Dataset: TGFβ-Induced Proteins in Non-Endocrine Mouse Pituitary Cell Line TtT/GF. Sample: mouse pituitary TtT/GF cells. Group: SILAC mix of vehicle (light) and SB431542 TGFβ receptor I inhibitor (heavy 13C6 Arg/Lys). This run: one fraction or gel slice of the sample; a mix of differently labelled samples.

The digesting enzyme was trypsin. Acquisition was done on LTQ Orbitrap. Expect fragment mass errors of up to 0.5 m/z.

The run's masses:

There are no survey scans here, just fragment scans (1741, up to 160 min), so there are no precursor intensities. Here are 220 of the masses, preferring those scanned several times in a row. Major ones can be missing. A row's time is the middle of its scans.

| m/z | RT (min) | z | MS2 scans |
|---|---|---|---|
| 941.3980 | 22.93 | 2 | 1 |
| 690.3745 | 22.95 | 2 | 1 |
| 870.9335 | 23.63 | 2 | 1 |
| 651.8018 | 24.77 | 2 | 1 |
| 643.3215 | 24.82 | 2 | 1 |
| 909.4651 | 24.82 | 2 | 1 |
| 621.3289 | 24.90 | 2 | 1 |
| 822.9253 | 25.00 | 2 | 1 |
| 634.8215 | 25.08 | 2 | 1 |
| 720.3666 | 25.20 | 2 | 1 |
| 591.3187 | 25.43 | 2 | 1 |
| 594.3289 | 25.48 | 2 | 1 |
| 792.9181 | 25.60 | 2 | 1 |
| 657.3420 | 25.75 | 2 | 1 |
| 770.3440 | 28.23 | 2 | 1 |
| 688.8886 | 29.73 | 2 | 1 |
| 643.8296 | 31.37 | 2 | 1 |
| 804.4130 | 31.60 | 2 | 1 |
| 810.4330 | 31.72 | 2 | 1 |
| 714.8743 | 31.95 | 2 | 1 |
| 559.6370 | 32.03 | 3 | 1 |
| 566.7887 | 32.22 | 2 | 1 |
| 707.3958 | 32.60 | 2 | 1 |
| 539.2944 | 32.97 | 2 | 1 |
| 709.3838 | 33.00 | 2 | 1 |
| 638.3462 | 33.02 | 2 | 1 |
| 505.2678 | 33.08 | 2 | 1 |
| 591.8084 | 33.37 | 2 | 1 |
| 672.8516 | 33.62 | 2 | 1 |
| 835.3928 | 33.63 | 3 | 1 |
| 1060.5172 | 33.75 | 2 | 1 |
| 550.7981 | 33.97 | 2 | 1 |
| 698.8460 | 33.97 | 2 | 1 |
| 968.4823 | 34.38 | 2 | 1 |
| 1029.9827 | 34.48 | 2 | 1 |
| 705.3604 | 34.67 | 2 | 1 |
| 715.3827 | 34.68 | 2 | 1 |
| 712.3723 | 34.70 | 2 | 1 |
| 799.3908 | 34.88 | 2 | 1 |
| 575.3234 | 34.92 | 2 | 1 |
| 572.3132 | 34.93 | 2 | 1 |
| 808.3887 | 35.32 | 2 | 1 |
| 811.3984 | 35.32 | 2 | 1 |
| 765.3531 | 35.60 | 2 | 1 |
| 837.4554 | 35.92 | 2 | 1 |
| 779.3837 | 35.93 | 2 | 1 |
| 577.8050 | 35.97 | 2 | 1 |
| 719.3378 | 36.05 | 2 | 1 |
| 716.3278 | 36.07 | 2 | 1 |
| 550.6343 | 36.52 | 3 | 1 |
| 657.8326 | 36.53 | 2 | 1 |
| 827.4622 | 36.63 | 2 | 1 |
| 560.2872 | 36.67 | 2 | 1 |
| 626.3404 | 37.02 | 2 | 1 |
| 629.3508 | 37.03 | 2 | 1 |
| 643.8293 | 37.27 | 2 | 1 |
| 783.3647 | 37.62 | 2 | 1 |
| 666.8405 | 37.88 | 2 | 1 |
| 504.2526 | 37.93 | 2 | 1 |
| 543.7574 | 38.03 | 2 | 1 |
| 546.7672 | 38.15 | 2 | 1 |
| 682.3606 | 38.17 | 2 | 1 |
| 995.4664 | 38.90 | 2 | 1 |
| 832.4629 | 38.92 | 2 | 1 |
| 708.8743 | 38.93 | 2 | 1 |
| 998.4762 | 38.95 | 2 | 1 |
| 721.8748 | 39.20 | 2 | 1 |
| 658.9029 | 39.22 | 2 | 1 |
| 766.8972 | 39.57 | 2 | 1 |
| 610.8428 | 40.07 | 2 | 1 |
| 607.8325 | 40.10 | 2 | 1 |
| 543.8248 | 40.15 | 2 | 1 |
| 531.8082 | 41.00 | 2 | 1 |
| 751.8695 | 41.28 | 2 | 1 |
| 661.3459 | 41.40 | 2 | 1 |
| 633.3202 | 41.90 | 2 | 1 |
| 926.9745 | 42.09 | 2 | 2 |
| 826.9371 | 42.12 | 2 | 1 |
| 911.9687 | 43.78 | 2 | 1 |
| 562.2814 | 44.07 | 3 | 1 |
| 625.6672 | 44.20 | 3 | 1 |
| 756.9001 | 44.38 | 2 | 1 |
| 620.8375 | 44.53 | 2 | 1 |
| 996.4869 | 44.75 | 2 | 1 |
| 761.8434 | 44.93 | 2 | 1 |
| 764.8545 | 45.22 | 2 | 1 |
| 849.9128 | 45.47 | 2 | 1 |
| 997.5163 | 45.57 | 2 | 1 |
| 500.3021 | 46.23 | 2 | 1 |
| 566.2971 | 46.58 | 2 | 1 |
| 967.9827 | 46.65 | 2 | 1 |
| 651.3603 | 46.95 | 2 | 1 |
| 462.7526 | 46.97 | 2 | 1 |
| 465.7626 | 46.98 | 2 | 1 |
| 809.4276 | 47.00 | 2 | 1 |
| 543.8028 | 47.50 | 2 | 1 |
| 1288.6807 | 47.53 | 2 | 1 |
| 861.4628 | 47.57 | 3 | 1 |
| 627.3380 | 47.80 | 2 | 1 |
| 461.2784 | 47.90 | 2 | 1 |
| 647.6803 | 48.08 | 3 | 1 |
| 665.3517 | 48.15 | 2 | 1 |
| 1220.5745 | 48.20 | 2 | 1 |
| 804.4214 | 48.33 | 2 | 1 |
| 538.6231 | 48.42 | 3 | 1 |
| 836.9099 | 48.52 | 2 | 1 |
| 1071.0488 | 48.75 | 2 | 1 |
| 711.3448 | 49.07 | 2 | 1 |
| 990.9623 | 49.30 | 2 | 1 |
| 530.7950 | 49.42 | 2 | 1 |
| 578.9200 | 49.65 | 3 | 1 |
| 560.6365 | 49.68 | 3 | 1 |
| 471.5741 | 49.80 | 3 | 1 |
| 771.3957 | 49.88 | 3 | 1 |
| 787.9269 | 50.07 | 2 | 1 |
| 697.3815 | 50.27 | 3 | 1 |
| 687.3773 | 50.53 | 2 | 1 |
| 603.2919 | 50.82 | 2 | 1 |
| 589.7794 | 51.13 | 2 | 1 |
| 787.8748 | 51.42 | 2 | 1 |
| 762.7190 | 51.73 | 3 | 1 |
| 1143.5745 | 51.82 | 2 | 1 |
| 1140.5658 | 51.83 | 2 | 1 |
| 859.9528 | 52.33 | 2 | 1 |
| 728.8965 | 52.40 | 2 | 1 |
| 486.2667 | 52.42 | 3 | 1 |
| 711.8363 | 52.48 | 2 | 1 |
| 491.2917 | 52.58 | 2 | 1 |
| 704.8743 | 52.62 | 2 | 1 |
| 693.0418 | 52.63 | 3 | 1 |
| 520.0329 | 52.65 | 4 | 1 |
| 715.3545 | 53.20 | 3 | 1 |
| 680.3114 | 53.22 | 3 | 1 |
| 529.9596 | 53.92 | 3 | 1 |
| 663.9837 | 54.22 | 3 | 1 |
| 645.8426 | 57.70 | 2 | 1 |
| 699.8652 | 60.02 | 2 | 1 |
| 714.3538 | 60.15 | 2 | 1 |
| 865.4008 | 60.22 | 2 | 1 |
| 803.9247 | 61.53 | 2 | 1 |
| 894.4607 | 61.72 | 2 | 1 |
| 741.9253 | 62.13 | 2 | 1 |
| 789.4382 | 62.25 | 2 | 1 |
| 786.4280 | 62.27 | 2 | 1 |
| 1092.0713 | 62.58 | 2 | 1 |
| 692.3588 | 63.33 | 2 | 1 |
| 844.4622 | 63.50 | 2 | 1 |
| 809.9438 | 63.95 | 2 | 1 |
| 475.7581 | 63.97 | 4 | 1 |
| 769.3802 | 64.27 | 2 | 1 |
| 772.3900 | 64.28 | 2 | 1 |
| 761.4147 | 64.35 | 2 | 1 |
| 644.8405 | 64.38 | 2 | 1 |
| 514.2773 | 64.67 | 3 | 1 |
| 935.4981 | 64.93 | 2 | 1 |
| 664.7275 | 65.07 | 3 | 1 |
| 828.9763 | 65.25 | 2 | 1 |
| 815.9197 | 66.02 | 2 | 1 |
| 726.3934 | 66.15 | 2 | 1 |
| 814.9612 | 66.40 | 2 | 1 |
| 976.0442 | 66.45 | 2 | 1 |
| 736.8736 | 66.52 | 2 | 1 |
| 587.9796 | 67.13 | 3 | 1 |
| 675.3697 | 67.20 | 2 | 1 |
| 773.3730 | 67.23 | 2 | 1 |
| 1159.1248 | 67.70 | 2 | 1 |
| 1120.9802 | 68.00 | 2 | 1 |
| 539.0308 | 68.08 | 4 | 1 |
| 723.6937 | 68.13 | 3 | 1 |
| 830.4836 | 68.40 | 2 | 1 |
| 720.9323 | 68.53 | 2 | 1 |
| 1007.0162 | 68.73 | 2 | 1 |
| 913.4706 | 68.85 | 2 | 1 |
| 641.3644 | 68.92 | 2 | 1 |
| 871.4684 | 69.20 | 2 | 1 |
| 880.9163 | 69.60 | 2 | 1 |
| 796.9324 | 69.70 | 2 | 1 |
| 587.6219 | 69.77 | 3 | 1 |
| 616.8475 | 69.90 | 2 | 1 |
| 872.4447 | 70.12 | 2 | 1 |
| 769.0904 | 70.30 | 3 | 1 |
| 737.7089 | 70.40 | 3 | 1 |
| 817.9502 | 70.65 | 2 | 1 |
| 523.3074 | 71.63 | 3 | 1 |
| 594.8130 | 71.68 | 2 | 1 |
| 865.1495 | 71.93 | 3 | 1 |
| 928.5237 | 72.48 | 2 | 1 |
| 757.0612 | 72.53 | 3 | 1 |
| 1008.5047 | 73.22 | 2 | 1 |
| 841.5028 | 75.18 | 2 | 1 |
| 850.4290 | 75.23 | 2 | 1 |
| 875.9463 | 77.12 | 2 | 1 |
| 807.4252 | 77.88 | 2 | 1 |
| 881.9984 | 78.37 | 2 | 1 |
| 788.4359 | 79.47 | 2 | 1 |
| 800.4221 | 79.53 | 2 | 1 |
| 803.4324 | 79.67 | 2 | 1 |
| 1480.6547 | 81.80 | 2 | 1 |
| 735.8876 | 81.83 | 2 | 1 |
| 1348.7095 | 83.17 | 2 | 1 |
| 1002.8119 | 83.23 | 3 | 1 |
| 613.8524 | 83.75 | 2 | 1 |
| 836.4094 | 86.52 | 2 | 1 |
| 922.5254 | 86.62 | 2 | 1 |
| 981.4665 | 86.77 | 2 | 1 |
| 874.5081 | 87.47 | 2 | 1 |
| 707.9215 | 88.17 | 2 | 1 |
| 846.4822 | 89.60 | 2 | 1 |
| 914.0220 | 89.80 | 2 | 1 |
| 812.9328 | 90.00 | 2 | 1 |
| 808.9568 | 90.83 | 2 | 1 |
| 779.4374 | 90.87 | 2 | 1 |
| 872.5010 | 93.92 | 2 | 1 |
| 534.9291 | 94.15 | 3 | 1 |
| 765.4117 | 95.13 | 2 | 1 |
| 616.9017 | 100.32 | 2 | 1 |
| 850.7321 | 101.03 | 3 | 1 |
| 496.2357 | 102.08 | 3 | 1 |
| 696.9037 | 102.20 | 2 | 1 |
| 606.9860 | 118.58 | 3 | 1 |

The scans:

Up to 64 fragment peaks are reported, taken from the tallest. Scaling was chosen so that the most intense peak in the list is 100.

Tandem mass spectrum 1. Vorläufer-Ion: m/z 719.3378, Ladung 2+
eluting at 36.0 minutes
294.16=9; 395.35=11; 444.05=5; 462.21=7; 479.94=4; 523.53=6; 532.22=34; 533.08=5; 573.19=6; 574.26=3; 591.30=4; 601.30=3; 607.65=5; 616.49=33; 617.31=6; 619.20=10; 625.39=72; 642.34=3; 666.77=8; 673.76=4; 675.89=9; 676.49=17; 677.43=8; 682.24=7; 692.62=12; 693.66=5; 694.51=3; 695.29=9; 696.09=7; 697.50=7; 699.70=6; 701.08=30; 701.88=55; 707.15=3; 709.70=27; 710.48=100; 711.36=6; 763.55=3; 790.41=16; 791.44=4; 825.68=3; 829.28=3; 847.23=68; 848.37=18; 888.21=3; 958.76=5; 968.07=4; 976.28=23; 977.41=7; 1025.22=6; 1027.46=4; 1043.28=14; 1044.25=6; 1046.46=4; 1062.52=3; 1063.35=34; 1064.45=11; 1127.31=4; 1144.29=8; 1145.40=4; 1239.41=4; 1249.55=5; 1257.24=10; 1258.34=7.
Peaks accounted for:
294.16: y2
532.22: y4
619.20: y5
676.49: y6
790.41: y7
847.23: y8
976.28: y9
1063.35: y10
1249.55: y11
625.39: y11++
462.21: b4
1043.28: b10
1144.29: b11
1257.24: b12
601.30: y5-H2O
829.28: y8-H2O
444.05: b4-H2O
573.19: b5-H2O
888.21: b9-H2O
1025.22: b10-H2O
1127.31: b11-NH3
1239.41: b12-H2O
395.35: y3 or y7++
710.48: p-H2O++
533.08: y4 iso1
677.43: y6 iso1
791.44: y7 iso1
848.37: y8 iso1
977.41: y9 iso1
1044.25: b10 iso1
1064.45: y10 iso1
1145.40: b11 iso1
1258.34: b12 iso1
Peptide: GMWSEGNGSHTIR[Label:13C(6)] (0.99)

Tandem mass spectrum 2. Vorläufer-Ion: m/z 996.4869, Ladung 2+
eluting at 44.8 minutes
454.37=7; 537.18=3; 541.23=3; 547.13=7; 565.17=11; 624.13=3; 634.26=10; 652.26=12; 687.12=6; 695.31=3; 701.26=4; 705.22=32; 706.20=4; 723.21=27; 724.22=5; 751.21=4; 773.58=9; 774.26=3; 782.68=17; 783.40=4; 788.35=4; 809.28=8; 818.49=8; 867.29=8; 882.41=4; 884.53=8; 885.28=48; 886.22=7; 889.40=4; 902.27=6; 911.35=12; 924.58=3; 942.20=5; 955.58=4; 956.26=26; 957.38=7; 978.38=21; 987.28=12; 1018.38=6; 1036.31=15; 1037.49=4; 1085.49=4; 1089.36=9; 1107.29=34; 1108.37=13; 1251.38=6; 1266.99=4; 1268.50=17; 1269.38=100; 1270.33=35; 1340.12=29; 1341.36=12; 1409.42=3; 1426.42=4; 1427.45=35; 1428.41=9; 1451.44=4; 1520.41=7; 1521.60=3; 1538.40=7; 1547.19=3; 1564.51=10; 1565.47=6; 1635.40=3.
Peaks accounted for:
541.23: y5
701.26: y6
885.28: y8
956.26: y9
1269.38: y12
1427.45: y14
1564.51: y15
782.68: y15++
911.35: y18++
565.17: b6
652.26: b7
723.21: b8
1036.31: b11
1107.29: b12
1451.44: b15
1538.40: b16
867.29: y8-H2O
1251.38: y12-H2O
1409.42: y14-H2O
773.58: y15-H2O++
902.27: y18-H2O++
547.13: b6-H2O
634.26: b7-H2O
705.22: b8-H2O
889.40: b10-H2O
1018.38: b11-H2O
1089.36: b12-H2O
1520.41: b16-H2O
537.18: a6
624.13: a7
695.31: a8
818.49: y16++ or b17++
987.28: p-H2O++
724.22: b8 iso1
886.22: y8 iso1
957.38: y9 iso1
1037.49: b11 iso1
1108.37: b12 iso1
1270.33: y12 iso1
1428.41: y14 iso1
1521.60: b16-H2O iso1
1565.47: y15 iso1
Peptide: VASVAHSAPSEAPSC[Carbamidomethyl]SPFGK[Label:13C(6)] (0.99)

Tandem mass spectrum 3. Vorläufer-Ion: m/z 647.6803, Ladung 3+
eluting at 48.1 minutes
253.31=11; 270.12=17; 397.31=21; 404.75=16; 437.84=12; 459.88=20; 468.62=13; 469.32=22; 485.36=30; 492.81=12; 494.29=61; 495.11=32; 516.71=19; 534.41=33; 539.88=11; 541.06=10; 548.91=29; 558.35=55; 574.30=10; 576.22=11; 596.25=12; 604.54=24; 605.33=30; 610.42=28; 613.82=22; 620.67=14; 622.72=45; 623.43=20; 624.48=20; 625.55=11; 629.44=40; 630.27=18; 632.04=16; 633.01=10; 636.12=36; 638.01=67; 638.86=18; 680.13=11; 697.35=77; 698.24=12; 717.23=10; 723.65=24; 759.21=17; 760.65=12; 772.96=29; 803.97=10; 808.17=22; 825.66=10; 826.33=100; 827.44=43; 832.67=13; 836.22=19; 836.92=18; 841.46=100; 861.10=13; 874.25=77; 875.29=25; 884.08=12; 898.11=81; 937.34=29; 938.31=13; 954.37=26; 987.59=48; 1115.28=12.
Peaks accounted for:
397.31: y3
610.42: y5
697.35: y6
826.33: y7
954.37: y8
534.41: y9++
836.22: y14++
270.12: b2
596.25: b5
759.21: b6
874.25: b7
437.84: b7++
987.59: b8
494.29: b8++
558.35: b9++
622.72: b10++
772.96: b13++
841.46: b14++
898.11: b15++
485.36: b8-H2O++
613.82: b10-H2O++
723.65: b12++ or y12++
698.24: y6 iso1
827.44: y7 iso1
875.29: b7 iso1
Peptide: LRPQTYDLQESNVHLK (0.99)

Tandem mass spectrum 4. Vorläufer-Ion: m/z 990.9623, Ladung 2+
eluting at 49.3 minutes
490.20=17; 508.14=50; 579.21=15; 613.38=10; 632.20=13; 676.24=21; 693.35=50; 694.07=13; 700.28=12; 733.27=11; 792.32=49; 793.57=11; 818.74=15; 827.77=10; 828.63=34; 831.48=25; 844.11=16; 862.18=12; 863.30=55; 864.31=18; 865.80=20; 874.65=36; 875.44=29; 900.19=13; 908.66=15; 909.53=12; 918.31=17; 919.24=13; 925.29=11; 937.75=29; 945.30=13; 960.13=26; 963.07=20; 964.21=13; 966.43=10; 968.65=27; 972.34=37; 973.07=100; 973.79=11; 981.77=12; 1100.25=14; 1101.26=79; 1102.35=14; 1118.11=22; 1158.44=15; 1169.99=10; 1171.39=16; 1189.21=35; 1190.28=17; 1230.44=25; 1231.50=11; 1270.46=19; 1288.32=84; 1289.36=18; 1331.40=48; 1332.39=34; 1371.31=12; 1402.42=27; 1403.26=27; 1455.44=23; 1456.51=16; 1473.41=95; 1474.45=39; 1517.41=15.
Peaks accounted for:
508.14: y4
579.21: y5
693.35: y6
792.32: y7
863.30: y8
1101.26: y10
1230.44: y11
1331.40: y12
1517.41: y13
831.48: y15++
874.65: y16++
925.29: y17++
1118.11: b10
1189.21: b11
1288.32: b12
1402.42: b13
1473.41: b14
676.24: y6-NH3
632.20: b6-H2O
862.18: b8-H2O
963.07: b9-H2O
1100.25: b10-H2O
1171.39: b11-H2O
1270.46: b12-H2O
1455.44: b14-H2O
981.77: p-H2O++
864.31: y8 iso1
964.21: b9-H2O iso1
1102.35: y10 iso1
1190.28: b11 iso1
1231.50: y11 iso1
1289.36: b12 iso1
1332.39: y12 iso1
1403.26: b13 iso1
1456.51: b14-H2O iso1
1474.45: b14 iso1
Peptide: MTSGSWTETHAVNAPTYK (0.99)

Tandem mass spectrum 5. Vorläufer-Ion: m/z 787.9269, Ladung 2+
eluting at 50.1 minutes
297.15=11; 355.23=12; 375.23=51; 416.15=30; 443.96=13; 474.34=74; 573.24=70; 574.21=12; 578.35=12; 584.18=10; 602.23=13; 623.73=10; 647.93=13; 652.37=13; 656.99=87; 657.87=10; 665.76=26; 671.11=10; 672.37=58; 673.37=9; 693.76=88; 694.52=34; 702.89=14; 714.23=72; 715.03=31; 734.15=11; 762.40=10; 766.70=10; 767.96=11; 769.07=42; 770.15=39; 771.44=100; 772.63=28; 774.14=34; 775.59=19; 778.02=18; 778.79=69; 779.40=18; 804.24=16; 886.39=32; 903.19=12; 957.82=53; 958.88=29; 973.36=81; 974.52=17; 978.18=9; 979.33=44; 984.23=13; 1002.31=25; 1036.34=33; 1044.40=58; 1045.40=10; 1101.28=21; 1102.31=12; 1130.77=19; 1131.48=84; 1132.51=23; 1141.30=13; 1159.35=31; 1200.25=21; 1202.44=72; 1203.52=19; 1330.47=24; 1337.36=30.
Peaks accounted for:
602.23: y5
1101.28: y10
714.23: y13++
375.23: b3
474.34: b4
973.36: b9
584.18: y5-H2O
1044.40: y9 or b10
778.79: p-H2O++
974.52: b9 iso1
1102.31: y10 iso1
Peptide: M[Oxidation]VQVGVPVM[Oxidation]AIRDK (0.90)

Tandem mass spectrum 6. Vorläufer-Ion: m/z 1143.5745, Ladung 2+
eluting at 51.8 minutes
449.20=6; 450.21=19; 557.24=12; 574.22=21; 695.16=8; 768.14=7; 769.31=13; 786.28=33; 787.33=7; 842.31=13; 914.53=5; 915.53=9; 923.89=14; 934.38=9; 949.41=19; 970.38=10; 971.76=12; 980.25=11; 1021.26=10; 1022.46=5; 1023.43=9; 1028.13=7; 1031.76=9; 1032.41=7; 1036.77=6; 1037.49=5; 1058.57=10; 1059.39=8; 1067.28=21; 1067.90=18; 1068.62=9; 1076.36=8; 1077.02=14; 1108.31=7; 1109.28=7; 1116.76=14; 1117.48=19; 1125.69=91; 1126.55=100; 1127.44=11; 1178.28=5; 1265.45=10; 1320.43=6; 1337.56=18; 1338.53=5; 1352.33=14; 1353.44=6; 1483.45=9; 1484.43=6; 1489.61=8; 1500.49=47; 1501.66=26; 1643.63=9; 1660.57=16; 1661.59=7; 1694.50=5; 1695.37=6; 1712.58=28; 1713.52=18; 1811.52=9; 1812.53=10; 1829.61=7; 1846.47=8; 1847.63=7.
Peaks accounted for:
574.22: y5
786.28: y7
949.41: y8
1178.28: y10
1265.45: y11
1352.33: y12
1489.61: y13
1660.57: y15
1846.47: y16
923.89: y16++
980.25: y17++
1036.77: y18++
934.38: b8
1021.26: b9
1108.31: b10
1337.56: b12
1500.49: b13
1712.58: b15
1811.52: b16
557.24: y5-NH3
768.14: y7-H2O
1643.63: y15-NH3
1829.61: y16-NH3
1320.43: b12-NH3
1483.45: b13-NH3
1694.50: b15-H2O
769.31: a7 or y7-NH3
787.33: y7 iso1
1022.46: b9 iso1
1338.53: b12 iso1
1353.44: y12 iso1
1484.43: b13-NH3 iso1
1501.66: b13 iso1
1661.59: y15 iso1
1695.37: b15-H2O iso1
1713.52: b15 iso1
1812.53: b16 iso1
1847.63: y16 iso1
Peptide: NVIIWGNHSSTQYPDVNHAK[Label:13C(6)] (0.99)

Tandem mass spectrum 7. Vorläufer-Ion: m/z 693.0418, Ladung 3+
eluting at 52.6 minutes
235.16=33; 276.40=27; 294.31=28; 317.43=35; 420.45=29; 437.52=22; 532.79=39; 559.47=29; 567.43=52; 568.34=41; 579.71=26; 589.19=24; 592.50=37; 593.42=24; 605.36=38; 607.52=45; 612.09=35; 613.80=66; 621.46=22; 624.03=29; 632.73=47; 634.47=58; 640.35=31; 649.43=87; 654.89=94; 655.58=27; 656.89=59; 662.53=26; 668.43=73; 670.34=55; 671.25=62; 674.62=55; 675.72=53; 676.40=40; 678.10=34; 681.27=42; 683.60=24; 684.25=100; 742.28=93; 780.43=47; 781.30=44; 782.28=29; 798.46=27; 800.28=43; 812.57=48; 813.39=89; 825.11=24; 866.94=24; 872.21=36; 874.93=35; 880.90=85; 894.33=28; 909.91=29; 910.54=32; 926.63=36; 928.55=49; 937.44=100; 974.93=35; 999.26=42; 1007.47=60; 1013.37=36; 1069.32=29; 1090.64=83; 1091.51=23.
Peaks accounted for:
742.28: y7
813.39: y8
926.63: y9
1013.37: y10
874.93: y16++
910.54: y17++
607.52: y17+++
532.79: b10++
632.73: b12++
668.43: b13++
812.57: b16++
880.90: b17++
937.44: b18++
624.03: b12-H2O++
Peptide: SAVADKHELLSLASSNHLGK (0.99)

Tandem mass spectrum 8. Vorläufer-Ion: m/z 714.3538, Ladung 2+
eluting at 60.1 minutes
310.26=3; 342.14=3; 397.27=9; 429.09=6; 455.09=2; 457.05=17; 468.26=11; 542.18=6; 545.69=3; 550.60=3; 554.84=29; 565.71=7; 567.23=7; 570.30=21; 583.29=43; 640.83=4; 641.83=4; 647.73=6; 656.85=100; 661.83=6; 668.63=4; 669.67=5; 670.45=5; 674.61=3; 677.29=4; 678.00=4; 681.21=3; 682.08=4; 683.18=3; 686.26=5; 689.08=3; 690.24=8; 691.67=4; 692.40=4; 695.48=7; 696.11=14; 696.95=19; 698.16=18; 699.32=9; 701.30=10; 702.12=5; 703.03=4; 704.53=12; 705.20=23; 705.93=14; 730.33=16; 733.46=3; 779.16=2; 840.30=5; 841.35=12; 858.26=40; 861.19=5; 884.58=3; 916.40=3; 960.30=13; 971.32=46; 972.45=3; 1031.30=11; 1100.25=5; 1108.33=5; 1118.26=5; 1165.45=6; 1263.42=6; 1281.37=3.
Peaks accounted for:
397.27: y3
468.26: y4
567.23: y5
730.33: y6
858.26: y7
971.32: y8
1108.33: y9
554.84: y9++
1165.45: y10
583.29: y10++
656.85: y11++
457.05: b4
570.30: b5
861.19: b7
960.30: b8
1031.30: b9
1118.26: b10
1281.37: b11
840.30: y7-H2O
841.35: y7-NH3
681.21: b6-NH3
1100.25: b10-H2O
1263.42: b11-H2O
429.09: a4
542.18: a5
705.20: p-H2O++
972.45: y8 iso1
Peptide: DFGHIQYVASYK (0.99)

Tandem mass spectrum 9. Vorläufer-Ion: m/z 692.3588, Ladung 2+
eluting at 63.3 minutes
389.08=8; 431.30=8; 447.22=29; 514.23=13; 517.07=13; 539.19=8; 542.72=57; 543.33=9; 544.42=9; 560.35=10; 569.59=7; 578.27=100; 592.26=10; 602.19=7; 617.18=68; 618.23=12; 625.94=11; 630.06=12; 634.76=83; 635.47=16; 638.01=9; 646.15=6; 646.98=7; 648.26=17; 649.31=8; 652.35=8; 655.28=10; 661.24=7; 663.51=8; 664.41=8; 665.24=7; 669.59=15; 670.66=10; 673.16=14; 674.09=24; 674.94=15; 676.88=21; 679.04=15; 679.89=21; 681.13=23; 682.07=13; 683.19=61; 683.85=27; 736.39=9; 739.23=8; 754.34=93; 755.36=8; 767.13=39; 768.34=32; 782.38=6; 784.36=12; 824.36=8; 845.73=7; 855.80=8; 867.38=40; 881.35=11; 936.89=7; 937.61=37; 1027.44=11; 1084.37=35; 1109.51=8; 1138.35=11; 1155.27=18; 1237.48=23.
Peaks accounted for:
447.22: y4
560.35: y5
617.18: y6
754.34: y7
867.38: y8
1027.44: y9
514.23: y9++
1084.37: y10
542.72: y10++
1155.27: y11
578.27: y11++
634.76: y12++
517.07: b5
630.06: b6
767.13: b7
824.36: b8
1138.35: b11
1237.48: b12
736.39: y7-H2O
602.19: a6
739.23: a7
683.19: p-H2O++
618.23: y6 iso1
755.36: y7 iso1
Peptide: DLAGC[Carbamidomethyl]IHGLSNVK (0.99)

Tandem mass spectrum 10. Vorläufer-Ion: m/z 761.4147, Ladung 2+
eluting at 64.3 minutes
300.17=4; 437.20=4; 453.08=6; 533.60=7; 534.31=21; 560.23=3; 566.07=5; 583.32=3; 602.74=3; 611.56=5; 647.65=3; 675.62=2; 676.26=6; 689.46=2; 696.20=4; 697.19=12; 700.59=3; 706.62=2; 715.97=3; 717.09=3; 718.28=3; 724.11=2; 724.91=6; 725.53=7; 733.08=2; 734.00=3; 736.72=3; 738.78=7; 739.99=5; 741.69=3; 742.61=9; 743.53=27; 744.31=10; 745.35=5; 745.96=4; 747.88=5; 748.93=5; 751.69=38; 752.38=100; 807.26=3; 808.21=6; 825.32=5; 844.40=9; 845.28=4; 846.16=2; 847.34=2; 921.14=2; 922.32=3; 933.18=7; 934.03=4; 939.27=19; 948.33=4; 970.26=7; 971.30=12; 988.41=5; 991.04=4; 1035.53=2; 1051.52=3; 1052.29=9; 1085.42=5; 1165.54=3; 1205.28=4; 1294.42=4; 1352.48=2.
Peaks accounted for:
300.17: y2
437.20: y3
534.31: y4
939.27: y7
1052.29: y8
1165.54: y9
1294.42: y10
988.41: b8
1085.42: b9
922.32: y7-NH3
453.08: b4-NH3
566.07: b5-NH3
970.26: b8-H2O
971.30: b8-NH3
1352.48: b11-NH3
697.19: y5 or b6
752.38: p-H2O++
Peptide: QVEILNQYPHFK[Label:13C(6)] (0.99)

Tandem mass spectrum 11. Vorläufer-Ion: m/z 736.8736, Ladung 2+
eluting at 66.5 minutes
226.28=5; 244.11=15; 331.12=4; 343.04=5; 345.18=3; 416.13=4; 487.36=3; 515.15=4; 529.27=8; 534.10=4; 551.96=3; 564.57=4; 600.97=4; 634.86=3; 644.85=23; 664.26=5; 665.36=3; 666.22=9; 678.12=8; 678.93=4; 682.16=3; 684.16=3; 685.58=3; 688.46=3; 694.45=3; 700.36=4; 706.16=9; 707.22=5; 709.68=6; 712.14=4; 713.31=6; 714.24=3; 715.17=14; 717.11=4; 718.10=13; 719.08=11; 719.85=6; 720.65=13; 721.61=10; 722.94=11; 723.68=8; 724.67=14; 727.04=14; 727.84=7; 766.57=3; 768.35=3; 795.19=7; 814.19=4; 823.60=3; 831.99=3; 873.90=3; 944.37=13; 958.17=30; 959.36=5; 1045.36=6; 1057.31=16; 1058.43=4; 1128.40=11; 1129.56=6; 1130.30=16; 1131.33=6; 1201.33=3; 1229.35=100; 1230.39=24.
Peaks accounted for:
244.11: y2
343.04: y3
666.22: y5
795.19: y6
958.17: y7
1057.31: y8
1128.40: y9
564.57: y9++
644.85: y10++
416.13: b4
515.15: b5
678.12: b6
944.37: b8
1130.30: b9
1229.35: b10
678.93: b6 iso1
959.36: y7 iso1
1058.43: y8 iso1
1129.56: y9 iso1
1131.33: b9 iso1
1230.39: b10 iso1
Peptide: ALC[Carbamidomethyl]AVYEHWVPK (0.99)

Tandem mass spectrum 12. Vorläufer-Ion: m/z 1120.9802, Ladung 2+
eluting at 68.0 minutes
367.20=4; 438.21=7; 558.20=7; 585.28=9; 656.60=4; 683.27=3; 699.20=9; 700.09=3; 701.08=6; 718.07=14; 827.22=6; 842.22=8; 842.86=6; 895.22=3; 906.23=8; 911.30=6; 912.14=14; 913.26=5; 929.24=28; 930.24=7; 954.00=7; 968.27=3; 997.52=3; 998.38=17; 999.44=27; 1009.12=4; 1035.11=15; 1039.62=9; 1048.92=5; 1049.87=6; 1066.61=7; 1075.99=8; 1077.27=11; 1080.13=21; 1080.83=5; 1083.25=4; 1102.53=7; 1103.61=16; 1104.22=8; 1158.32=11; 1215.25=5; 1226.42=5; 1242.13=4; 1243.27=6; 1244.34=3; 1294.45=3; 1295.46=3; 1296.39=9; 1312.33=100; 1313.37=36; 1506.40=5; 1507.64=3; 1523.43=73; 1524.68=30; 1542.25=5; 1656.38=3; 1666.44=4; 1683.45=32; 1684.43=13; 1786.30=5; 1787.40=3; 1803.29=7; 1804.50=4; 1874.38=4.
Peaks accounted for:
367.20: y2
438.21: y3
585.28: y4
699.20: y5
827.22: y6
998.38: y8
1158.32: y9
1312.33: y11
656.60: y11++
1523.43: y13
1683.45: y14
842.22: y14++
906.23: y15++
999.44: y16++
558.20: b5
718.07: b6
929.24: b8
1083.25: b10
1243.27: b11
1542.25: b14
1656.38: b15
1874.38: b17
1294.45: y11-H2O
1295.46: y11-NH3
1506.40: y13-NH3
1666.44: y14-NH3
701.08: b6-NH3
911.30: b8-H2O
912.14: b8-NH3
1009.12: b9-NH3
1226.42: b11-NH3
913.26: b8-NH3 iso1
930.24: b8 iso1
1244.34: b11 iso1
1313.37: y11 iso1
1684.43: y14 iso1
Peptide: AGDWQC[Carbamidomethyl]PNPGC[Carbamidomethyl]GNQNFAWR[Label:13C(6)] (0.99)

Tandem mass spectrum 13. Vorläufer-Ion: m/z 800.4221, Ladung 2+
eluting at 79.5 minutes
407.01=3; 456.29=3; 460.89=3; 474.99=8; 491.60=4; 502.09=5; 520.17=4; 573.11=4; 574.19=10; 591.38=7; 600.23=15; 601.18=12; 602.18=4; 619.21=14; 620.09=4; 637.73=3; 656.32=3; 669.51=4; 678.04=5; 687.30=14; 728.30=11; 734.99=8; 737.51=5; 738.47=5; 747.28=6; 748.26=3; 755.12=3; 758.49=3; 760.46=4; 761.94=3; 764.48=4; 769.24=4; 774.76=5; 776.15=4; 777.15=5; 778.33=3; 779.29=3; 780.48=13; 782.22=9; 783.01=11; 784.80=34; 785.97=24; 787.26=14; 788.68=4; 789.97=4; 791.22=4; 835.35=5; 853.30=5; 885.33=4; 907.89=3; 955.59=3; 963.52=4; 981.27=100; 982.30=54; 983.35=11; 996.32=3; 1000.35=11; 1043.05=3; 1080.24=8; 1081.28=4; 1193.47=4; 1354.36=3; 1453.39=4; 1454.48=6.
Peaks accounted for:
600.23: y5
747.28: y6
981.27: y8
1193.47: y10
407.01: b4
520.17: b5
619.21: b6
853.30: b8
1000.35: b9
502.09: b5-H2O
835.35: b8-H2O
620.09: b6 iso1
748.26: y6 iso1
982.30: y8 iso1
Peptide: YGGELVPHFPAWVK (0.99)

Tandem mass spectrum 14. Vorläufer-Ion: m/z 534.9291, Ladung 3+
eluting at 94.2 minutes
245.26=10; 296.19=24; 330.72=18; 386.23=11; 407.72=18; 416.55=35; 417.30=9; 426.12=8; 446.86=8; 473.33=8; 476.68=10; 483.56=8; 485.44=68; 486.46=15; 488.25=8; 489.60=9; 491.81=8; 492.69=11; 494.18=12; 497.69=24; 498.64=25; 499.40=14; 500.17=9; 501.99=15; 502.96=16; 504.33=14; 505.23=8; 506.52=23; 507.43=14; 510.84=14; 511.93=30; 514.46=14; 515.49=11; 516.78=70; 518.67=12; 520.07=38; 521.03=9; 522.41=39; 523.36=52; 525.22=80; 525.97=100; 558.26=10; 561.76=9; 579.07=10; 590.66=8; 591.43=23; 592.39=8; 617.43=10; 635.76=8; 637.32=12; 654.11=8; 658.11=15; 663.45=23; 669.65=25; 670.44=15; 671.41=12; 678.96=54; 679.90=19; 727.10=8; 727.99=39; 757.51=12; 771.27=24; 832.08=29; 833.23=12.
Peaks accounted for:
494.18: y4
591.43: y5
416.55: y8++
473.33: y9++
663.45: y12++
658.11: b5
771.27: b6
386.23: b6++
592.39: y5 iso1
Peptide: YNDQHIPGSPFTAR (0.95)

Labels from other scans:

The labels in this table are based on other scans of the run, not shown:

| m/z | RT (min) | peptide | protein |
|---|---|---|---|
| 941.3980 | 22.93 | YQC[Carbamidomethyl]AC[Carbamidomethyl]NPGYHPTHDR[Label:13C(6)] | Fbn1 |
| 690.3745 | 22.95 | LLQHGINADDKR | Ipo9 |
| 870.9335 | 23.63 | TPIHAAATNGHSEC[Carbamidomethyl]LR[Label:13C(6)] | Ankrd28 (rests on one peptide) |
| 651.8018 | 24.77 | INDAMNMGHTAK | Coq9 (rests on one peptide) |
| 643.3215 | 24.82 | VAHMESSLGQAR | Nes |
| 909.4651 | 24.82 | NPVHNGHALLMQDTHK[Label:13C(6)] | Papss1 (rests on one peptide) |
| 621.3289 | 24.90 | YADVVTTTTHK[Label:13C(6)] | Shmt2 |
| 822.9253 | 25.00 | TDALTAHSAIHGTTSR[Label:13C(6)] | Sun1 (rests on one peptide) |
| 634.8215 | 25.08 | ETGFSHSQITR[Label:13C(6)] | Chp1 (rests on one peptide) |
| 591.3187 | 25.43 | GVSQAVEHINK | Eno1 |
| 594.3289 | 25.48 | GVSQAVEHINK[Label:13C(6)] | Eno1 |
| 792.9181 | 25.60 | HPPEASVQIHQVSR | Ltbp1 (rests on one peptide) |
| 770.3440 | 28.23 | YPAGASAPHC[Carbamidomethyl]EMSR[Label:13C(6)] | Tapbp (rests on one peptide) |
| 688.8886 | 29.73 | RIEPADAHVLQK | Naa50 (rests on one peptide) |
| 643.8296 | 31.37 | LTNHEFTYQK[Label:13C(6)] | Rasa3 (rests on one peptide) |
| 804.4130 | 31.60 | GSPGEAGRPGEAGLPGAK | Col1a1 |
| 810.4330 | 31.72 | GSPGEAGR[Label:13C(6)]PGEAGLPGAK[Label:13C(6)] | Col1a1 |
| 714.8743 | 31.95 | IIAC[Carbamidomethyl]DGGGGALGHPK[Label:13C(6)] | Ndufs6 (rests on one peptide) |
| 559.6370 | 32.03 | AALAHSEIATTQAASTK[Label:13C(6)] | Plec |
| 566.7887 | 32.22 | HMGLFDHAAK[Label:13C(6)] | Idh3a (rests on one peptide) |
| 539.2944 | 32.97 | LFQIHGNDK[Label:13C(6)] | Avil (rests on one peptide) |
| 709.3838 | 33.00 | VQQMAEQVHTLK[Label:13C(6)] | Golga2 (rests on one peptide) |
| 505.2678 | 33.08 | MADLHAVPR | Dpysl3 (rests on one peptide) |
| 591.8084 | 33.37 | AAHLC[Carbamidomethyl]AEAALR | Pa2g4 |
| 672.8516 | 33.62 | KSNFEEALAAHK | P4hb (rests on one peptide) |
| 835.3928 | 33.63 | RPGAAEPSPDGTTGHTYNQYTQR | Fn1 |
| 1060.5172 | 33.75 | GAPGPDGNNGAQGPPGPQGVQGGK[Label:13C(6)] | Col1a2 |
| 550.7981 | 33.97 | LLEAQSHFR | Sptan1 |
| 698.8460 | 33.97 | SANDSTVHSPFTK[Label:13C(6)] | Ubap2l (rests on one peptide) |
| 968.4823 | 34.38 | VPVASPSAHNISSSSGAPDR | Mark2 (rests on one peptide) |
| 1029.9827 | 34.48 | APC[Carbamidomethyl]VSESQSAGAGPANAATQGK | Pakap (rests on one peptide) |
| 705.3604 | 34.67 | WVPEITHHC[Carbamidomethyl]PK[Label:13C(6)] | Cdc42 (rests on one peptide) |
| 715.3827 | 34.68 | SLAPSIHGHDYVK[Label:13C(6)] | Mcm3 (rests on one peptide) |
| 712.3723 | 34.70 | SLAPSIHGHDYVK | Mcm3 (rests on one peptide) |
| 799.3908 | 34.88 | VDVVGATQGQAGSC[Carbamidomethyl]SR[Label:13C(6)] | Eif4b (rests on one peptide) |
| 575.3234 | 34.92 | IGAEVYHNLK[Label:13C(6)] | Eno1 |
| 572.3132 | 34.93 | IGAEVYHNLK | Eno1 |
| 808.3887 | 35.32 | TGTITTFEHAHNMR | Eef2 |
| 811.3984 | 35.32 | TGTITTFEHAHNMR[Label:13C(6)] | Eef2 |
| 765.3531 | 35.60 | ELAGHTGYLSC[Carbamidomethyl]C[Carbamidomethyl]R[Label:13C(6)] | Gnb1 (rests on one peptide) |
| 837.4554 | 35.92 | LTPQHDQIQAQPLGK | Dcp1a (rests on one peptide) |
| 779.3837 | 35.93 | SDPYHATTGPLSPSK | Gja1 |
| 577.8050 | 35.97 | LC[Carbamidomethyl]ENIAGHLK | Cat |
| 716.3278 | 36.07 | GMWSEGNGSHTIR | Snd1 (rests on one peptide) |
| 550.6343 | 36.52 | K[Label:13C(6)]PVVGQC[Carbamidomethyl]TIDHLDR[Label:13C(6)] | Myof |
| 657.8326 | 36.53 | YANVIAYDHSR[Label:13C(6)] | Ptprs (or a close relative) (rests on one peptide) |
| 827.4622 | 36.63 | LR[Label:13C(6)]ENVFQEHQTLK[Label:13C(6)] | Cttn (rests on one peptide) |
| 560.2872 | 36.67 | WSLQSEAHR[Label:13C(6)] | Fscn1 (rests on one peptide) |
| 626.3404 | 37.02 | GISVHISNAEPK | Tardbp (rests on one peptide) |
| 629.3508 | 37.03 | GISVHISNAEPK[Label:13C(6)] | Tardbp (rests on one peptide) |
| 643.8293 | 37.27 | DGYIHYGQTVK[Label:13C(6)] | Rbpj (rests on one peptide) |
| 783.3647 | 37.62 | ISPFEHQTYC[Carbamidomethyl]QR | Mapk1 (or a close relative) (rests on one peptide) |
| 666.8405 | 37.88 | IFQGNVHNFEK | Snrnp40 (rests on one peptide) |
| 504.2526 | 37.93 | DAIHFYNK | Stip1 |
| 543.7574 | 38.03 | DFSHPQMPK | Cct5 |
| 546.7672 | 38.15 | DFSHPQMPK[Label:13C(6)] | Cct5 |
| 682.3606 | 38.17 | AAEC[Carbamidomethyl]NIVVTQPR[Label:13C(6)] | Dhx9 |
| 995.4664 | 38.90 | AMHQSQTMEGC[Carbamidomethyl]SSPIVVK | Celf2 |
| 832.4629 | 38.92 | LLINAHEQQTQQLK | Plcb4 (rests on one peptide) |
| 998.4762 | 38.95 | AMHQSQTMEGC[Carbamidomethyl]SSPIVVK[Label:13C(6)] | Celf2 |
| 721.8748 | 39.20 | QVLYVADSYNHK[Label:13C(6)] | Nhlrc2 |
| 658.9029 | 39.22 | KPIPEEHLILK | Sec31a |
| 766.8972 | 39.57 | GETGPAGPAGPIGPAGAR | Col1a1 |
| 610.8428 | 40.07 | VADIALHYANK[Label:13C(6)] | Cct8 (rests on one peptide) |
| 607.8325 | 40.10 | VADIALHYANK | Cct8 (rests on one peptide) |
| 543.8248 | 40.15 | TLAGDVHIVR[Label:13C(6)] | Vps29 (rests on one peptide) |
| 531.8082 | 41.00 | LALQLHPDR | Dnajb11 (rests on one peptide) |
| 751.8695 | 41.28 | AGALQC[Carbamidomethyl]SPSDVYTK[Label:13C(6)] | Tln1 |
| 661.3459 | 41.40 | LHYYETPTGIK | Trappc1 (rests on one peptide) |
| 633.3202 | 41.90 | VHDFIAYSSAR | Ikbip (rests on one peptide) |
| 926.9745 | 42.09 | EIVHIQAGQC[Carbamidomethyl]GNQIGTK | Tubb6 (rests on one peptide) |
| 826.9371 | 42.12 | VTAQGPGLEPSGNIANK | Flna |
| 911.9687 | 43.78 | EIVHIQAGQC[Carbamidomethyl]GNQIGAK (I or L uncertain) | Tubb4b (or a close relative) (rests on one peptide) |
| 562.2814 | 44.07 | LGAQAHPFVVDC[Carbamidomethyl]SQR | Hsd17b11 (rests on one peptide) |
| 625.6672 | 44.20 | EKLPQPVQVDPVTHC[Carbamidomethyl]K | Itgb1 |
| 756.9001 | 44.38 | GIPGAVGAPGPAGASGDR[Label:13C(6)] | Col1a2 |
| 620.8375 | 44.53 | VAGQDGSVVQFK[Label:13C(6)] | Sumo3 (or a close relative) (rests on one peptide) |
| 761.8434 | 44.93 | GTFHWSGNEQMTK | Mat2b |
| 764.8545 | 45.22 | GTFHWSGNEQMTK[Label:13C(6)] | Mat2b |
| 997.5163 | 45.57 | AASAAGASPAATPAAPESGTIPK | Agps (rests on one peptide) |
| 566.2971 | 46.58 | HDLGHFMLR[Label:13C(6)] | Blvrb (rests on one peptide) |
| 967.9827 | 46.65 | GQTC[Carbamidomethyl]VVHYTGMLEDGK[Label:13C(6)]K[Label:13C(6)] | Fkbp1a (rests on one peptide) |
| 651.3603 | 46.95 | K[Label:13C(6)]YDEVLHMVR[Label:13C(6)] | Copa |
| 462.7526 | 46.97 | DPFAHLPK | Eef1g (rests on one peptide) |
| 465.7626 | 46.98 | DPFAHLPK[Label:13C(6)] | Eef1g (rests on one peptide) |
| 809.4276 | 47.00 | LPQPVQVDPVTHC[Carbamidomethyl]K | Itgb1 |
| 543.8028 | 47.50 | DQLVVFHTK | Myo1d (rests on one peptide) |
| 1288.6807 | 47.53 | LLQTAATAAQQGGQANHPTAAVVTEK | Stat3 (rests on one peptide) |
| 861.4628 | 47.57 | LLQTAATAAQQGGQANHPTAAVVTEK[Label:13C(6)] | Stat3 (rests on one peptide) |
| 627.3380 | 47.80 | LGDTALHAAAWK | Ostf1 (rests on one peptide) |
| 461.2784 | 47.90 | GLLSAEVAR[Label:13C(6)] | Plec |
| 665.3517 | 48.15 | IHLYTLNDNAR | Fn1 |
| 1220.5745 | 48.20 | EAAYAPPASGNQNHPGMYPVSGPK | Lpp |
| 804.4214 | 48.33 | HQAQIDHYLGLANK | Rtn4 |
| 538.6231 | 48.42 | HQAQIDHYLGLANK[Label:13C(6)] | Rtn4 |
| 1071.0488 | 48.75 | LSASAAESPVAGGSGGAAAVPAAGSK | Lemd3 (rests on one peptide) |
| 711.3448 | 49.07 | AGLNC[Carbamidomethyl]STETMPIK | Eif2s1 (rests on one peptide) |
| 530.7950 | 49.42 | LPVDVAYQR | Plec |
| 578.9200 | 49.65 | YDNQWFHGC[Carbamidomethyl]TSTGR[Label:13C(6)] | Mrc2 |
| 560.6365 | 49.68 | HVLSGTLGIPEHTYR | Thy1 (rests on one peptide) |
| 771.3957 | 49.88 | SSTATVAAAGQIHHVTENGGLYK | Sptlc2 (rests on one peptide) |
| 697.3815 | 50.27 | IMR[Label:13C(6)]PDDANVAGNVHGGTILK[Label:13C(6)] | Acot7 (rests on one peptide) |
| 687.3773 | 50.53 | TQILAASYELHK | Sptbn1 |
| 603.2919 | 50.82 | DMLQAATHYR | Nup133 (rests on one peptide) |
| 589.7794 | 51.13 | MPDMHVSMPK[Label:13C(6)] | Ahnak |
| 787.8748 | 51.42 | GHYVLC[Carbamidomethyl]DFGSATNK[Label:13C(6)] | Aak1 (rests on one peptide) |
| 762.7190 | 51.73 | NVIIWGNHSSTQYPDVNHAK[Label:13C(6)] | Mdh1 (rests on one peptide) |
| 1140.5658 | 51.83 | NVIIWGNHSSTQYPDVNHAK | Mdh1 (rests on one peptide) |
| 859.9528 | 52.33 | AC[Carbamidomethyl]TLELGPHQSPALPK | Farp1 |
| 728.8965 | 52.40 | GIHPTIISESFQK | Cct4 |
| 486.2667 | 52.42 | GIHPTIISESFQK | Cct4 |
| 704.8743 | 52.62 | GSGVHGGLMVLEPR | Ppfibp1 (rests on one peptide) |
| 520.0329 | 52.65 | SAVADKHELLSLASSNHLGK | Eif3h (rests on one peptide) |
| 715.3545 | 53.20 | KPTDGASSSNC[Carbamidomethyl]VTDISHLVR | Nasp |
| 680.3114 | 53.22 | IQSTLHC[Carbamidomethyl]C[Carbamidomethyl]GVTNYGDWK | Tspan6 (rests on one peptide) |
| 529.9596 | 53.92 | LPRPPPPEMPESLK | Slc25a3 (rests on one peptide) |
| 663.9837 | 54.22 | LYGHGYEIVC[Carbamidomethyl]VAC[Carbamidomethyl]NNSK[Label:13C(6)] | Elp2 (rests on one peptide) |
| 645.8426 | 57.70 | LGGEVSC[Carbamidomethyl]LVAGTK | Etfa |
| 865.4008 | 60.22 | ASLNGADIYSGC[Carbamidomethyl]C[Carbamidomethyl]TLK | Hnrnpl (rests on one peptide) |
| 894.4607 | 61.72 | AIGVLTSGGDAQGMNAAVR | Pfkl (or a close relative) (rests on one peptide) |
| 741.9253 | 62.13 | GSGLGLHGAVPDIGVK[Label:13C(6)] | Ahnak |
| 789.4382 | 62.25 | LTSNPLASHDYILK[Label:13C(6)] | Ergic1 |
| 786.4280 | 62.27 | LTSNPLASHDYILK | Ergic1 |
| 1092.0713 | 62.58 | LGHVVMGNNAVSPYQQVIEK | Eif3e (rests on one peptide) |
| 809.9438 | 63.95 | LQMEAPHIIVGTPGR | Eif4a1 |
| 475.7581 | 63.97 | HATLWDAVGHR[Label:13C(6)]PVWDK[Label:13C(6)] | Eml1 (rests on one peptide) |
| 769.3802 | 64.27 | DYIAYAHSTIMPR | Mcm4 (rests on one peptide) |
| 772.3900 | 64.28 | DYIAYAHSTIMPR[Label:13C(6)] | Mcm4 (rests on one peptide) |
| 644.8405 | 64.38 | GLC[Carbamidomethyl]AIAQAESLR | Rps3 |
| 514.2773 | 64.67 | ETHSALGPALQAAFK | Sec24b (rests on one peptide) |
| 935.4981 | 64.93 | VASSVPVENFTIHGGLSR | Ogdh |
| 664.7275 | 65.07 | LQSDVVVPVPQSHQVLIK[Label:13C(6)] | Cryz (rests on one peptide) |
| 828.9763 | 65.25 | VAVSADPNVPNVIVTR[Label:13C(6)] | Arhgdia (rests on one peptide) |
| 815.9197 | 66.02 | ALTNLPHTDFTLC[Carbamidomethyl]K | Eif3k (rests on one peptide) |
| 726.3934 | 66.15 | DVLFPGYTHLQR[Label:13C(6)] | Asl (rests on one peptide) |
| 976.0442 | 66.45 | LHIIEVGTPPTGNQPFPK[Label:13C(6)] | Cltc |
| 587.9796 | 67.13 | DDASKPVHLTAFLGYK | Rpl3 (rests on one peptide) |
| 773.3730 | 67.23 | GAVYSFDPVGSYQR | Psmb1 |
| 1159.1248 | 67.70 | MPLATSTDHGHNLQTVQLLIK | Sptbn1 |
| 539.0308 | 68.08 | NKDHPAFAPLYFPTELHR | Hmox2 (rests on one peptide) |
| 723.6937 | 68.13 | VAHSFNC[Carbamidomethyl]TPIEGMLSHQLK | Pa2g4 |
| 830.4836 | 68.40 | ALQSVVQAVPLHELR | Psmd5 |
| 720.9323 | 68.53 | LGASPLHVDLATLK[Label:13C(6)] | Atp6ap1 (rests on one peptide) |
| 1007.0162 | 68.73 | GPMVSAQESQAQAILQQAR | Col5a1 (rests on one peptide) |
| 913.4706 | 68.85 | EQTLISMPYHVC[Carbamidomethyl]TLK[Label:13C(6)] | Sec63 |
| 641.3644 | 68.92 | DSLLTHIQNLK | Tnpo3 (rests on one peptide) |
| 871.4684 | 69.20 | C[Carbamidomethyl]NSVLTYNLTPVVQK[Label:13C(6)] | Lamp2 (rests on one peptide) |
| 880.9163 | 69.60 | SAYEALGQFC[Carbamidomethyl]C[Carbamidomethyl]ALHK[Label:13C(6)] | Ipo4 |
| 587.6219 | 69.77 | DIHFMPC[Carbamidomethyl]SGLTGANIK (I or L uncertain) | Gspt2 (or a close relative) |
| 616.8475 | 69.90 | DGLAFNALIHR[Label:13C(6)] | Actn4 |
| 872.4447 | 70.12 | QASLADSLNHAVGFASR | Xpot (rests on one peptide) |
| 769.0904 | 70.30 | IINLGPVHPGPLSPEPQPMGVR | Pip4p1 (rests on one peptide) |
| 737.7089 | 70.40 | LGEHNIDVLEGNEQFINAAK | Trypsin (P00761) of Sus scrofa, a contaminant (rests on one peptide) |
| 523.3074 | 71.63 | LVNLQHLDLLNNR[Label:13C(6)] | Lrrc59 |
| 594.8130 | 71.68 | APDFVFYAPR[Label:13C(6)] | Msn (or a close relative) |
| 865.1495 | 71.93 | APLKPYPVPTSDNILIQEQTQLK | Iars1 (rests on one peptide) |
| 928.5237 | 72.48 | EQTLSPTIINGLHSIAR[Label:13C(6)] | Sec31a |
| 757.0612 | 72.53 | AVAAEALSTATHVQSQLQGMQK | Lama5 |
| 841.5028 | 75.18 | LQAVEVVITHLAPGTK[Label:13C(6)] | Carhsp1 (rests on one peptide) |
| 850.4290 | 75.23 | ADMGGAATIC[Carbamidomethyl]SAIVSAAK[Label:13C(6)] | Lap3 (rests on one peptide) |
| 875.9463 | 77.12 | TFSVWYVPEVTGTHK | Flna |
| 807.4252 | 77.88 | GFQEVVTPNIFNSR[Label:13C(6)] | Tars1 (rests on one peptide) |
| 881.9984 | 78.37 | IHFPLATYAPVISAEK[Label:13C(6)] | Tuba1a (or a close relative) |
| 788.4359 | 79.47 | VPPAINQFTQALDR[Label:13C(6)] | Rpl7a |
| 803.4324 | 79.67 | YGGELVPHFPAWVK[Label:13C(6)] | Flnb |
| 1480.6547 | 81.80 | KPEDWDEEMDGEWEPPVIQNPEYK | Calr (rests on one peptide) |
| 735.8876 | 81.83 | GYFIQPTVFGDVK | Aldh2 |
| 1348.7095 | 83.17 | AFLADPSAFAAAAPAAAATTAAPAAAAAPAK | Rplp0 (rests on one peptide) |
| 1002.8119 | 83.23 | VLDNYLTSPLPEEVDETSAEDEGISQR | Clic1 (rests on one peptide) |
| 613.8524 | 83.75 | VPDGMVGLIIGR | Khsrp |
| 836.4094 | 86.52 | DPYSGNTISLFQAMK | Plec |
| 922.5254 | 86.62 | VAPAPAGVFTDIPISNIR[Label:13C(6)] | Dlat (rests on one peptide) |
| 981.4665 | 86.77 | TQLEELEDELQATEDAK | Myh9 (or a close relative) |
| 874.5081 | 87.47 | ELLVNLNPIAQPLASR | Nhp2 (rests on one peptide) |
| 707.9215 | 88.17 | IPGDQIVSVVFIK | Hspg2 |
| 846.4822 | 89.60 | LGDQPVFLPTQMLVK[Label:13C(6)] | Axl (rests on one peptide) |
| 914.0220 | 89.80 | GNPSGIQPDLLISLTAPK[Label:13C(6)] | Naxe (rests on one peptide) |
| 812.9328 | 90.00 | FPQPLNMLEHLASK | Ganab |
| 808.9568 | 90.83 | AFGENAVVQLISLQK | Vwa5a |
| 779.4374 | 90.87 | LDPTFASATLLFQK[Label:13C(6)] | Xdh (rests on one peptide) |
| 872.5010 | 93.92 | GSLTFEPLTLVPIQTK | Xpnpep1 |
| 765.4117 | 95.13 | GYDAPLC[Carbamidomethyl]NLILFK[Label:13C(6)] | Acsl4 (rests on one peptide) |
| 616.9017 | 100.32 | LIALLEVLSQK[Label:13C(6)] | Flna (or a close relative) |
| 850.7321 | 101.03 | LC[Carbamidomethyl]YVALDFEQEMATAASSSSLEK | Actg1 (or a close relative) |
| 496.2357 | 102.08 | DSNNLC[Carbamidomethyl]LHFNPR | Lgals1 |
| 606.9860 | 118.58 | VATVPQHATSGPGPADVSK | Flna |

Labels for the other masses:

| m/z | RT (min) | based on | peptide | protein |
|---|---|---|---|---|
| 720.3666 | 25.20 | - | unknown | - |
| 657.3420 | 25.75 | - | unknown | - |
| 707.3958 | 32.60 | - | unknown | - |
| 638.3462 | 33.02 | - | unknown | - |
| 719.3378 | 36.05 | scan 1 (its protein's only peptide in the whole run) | GMWSEGNGSHTIR[Label:13C(6)] | Snd1 (rests on one peptide) |
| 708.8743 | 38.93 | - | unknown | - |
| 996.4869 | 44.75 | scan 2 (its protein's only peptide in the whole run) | VASVAHSAPSEAPSC[Carbamidomethyl]SPFGK[Label:13C(6)] | Mpp1 (rests on one peptide) |
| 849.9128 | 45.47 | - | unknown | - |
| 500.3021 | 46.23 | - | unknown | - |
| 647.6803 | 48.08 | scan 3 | LRPQTYDLQESNVHLK | Septin8 |
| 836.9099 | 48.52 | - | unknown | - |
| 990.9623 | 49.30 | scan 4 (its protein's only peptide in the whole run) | MTSGSWTETHAVNAPTYK | Ptprk (rests on one peptide) |
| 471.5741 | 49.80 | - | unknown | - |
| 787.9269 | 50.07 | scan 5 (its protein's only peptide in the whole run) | M[Oxidation]VQVGVPVM[Oxidation]AIRDK | Washc3 (rests on one peptide) |
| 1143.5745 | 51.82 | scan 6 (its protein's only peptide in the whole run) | NVIIWGNHSSTQYPDVNHAK[Label:13C(6)] | Mdh1 (rests on one peptide) |
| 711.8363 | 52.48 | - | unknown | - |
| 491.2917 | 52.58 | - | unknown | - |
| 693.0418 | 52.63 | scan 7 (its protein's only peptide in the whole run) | SAVADKHELLSLASSNHLGK | Eif3h (rests on one peptide) |
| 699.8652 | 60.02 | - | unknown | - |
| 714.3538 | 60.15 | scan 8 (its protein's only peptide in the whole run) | DFGHIQYVASYK | Mfge8 (rests on one peptide) |
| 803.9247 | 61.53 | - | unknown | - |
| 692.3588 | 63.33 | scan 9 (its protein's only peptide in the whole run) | DLAGC[Carbamidomethyl]IHGLSNVK | Idh2 (rests on one peptide) |
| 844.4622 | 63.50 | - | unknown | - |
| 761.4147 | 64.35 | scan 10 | QVEILNQYPHFK[Label:13C(6)] | Ephx1 |
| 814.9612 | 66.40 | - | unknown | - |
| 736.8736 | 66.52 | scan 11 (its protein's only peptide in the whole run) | ALC[Carbamidomethyl]AVYEHWVPK | Ugdh (rests on one peptide) |
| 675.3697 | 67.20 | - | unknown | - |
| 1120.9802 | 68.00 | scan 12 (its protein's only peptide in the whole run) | AGDWQC[Carbamidomethyl]PNPGC[Carbamidomethyl]GNQNFAWR[Label:13C(6)] | Ewsr1 (rests on one peptide) |
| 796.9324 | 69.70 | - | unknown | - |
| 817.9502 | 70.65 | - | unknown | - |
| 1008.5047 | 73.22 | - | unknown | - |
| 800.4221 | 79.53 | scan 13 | YGGELVPHFPAWVK | Flnb |
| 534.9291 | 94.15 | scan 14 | YNDQHIPGSPFTAR | Flna |
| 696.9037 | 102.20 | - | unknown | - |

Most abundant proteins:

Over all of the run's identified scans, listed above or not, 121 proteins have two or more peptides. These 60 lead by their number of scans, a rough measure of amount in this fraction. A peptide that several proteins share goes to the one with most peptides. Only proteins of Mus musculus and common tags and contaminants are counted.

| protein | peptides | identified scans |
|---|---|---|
| Elongation factor 1-alpha 1 (Eef1a1, P10126) | 4 | 141 |
| Galectin-1 (Lgals1, P16045) | 2 | 111 |
| Filamin-A (Flna, Q8BTM8) | 10 | 24 |
| Actin, cytoplasmic 2 (Actg1, P63260) (or a close relative) | 5 | 23 |
| Collagen alpha-2(I) chain (Col1a2, Q01149) | 13 | 22 |
| Plectin (Plec, Q9QXS1) | 12 | 22 |
| Collagen alpha-1(I) chain (Col1a1, P11087) | 11 | 19 |
| Small ribosomal subunit protein uS3 (Rps3, P62908) | 3 | 17 |
| Filamin-B (Flnb, Q80X90) | 9 | 14 |
| AHNAK nucleoprotein (Ahnak, E9Q616) | 8 | 14 |
| Fibronectin (Fn1, P11276) | 7 | 13 |
| Talin-1 (Tln1, P26039) | 6 | 11 |
| Myoferlin (Myof, Q69ZN7) | 4 | 10 |
| Alpha-enolase (Eno1, P17182) | 4 | 8 |
| Myosin-9 (Myh9, Q8VDD5) | 3 | 8 |
| Endoplasmic reticulum chaperone BiP (Hspa5, P20029) | 2 | 8 |
| Vacuolar protein sorting-associated protein 35 (Vps35, Q9EQH3) | 4 | 7 |
| Dolichyl-diphosphooligosaccharide--protein glycosyltransferase subunit 1 (Rpn1, Q91YQ5) | 4 | 7 |
| Spectrin beta chain, non-erythrocytic 1 (Sptbn1, Q62261) | 3 | 7 |
| Prolow-density lipoprotein receptor-related protein 1 (Lrp1, Q91ZX7) | 3 | 7 |
| Proteasome subunit beta type-1 (Psmb1, O09061) | 3 | 7 |
| Integrin beta-1 (Itgb1, P09055) | 2 | 7 |
| Phosphoglycerate kinase 1 (Pgk1, P09411) | 3 | 6 |
| Eukaryotic initiation factor 4A-I (Eif4a1, P60843) | 3 | 6 |
| C-type mannose receptor 2 (Mrc2, Q64449) | 3 | 6 |
| ATP synthase F(1) complex catalytic subunit beta, mitochondrial (Atp5f1b, P56480) | 3 | 6 |
| Leucine-rich repeat-containing protein 59 (Lrrc59, Q922Q8) | 2 | 6 |
| CUGBP Elav-like family member 2 (Celf2, Q9Z0H4) | 2 | 6 |
| Vinculin (Vcl, Q64727) | 4 | 5 |
| Elongation factor 2 (Eef2, P58252) | 3 | 5 |
| Eukaryotic translation initiation factor 3 subunit A (Eif3a, P23116) | 3 | 5 |
| Alpha-actinin-1 (Actn1, Q7TPR4) | 3 | 5 |
| Coatomer subunit alpha (Copa, Q8CIE6) | 3 | 5 |
| Serine hydroxymethyltransferase, mitochondrial (Shmt2, Q9CZN7) | 3 | 5 |
| Dynamin-1-like protein (Dnm1l, Q8K1M6) | 3 | 5 |
| Clathrin heavy chain 1 (Cltc, Q68FD5) | 3 | 5 |
| Ribosome-binding protein 1 (Rrbp1, Q99PL5) | 3 | 5 |
| Spectrin alpha chain, non-erythrocytic 1 (Sptan1, P16546) | 3 | 5 |
| Large ribosomal subunit protein eL8 (Rpl7a, P12970) | 2 | 5 |
| 26S proteasome non-ATPase regulatory subunit 5 (Psmd5, Q8BJY1) | 2 | 5 |
| Reticulon-4 (Rtn4, Q99P72) | 2 | 5 |
| Far upstream element-binding protein 2 (Khsrp, Q3U0V1) | 2 | 5 |
| Catalase (Cat, P24270) | 3 | 4 |
| CUGBP Elav-like family member 1 (Celf1, P28659) | 3 | 4 |
| Eukaryotic peptide chain release factor GTP-binding subunit ERF3B (Gspt2, Q149F3) (or a close relative) | 2 | 4 |
| Endoplasmic reticulum-Golgi intermediate compartment protein 1 (Ergic1, Q9DC16) | 2 | 4 |
| Guanine nucleotide-binding protein G(I)/G(S)/G(T) subunit beta-2 (Gnb2, P62880) (or a close relative) | 2 | 4 |
| Importin-4 (Ipo4, Q8VI75) | 2 | 4 |
| Laminin subunit alpha-5 (Lama5, Q61001) | 2 | 4 |
| N-acetylated-alpha-linked acidic dipeptidase 2 (Naalad2, Q9CZR2) | 2 | 4 |
| Electron transfer flavoprotein subunit alpha, mitochondrial (Etfa, Q99LC5) | 2 | 4 |
| Kinesin-1 heavy chain (Kif5b, Q61768) | 2 | 4 |
| Probable ATP-dependent RNA helicase DDX5 (Ddx5, Q61656) (or a close relative) | 2 | 4 |
| Eukaryotic translation initiation factor 2 subunit 2 (Eif2s2, Q99L45) | 2 | 4 |
| Ras GTPase-activating-like protein IQGAP1 (Iqgap1, Q9JKF1) | 2 | 4 |
| Moesin (Msn, P26041) | 2 | 4 |
| Secretory carrier-associated membrane protein 3 (Scamp3, O35609) | 2 | 4 |
| Coatomer subunit gamma-1 (Copg1, Q9QZE5) | 2 | 4 |
| Stress-induced-phosphoprotein 1 (Stip1, Q60864) | 2 | 4 |
| Transitional endoplasmic reticulum ATPase (Vcp, Q01853) | 2 | 4 |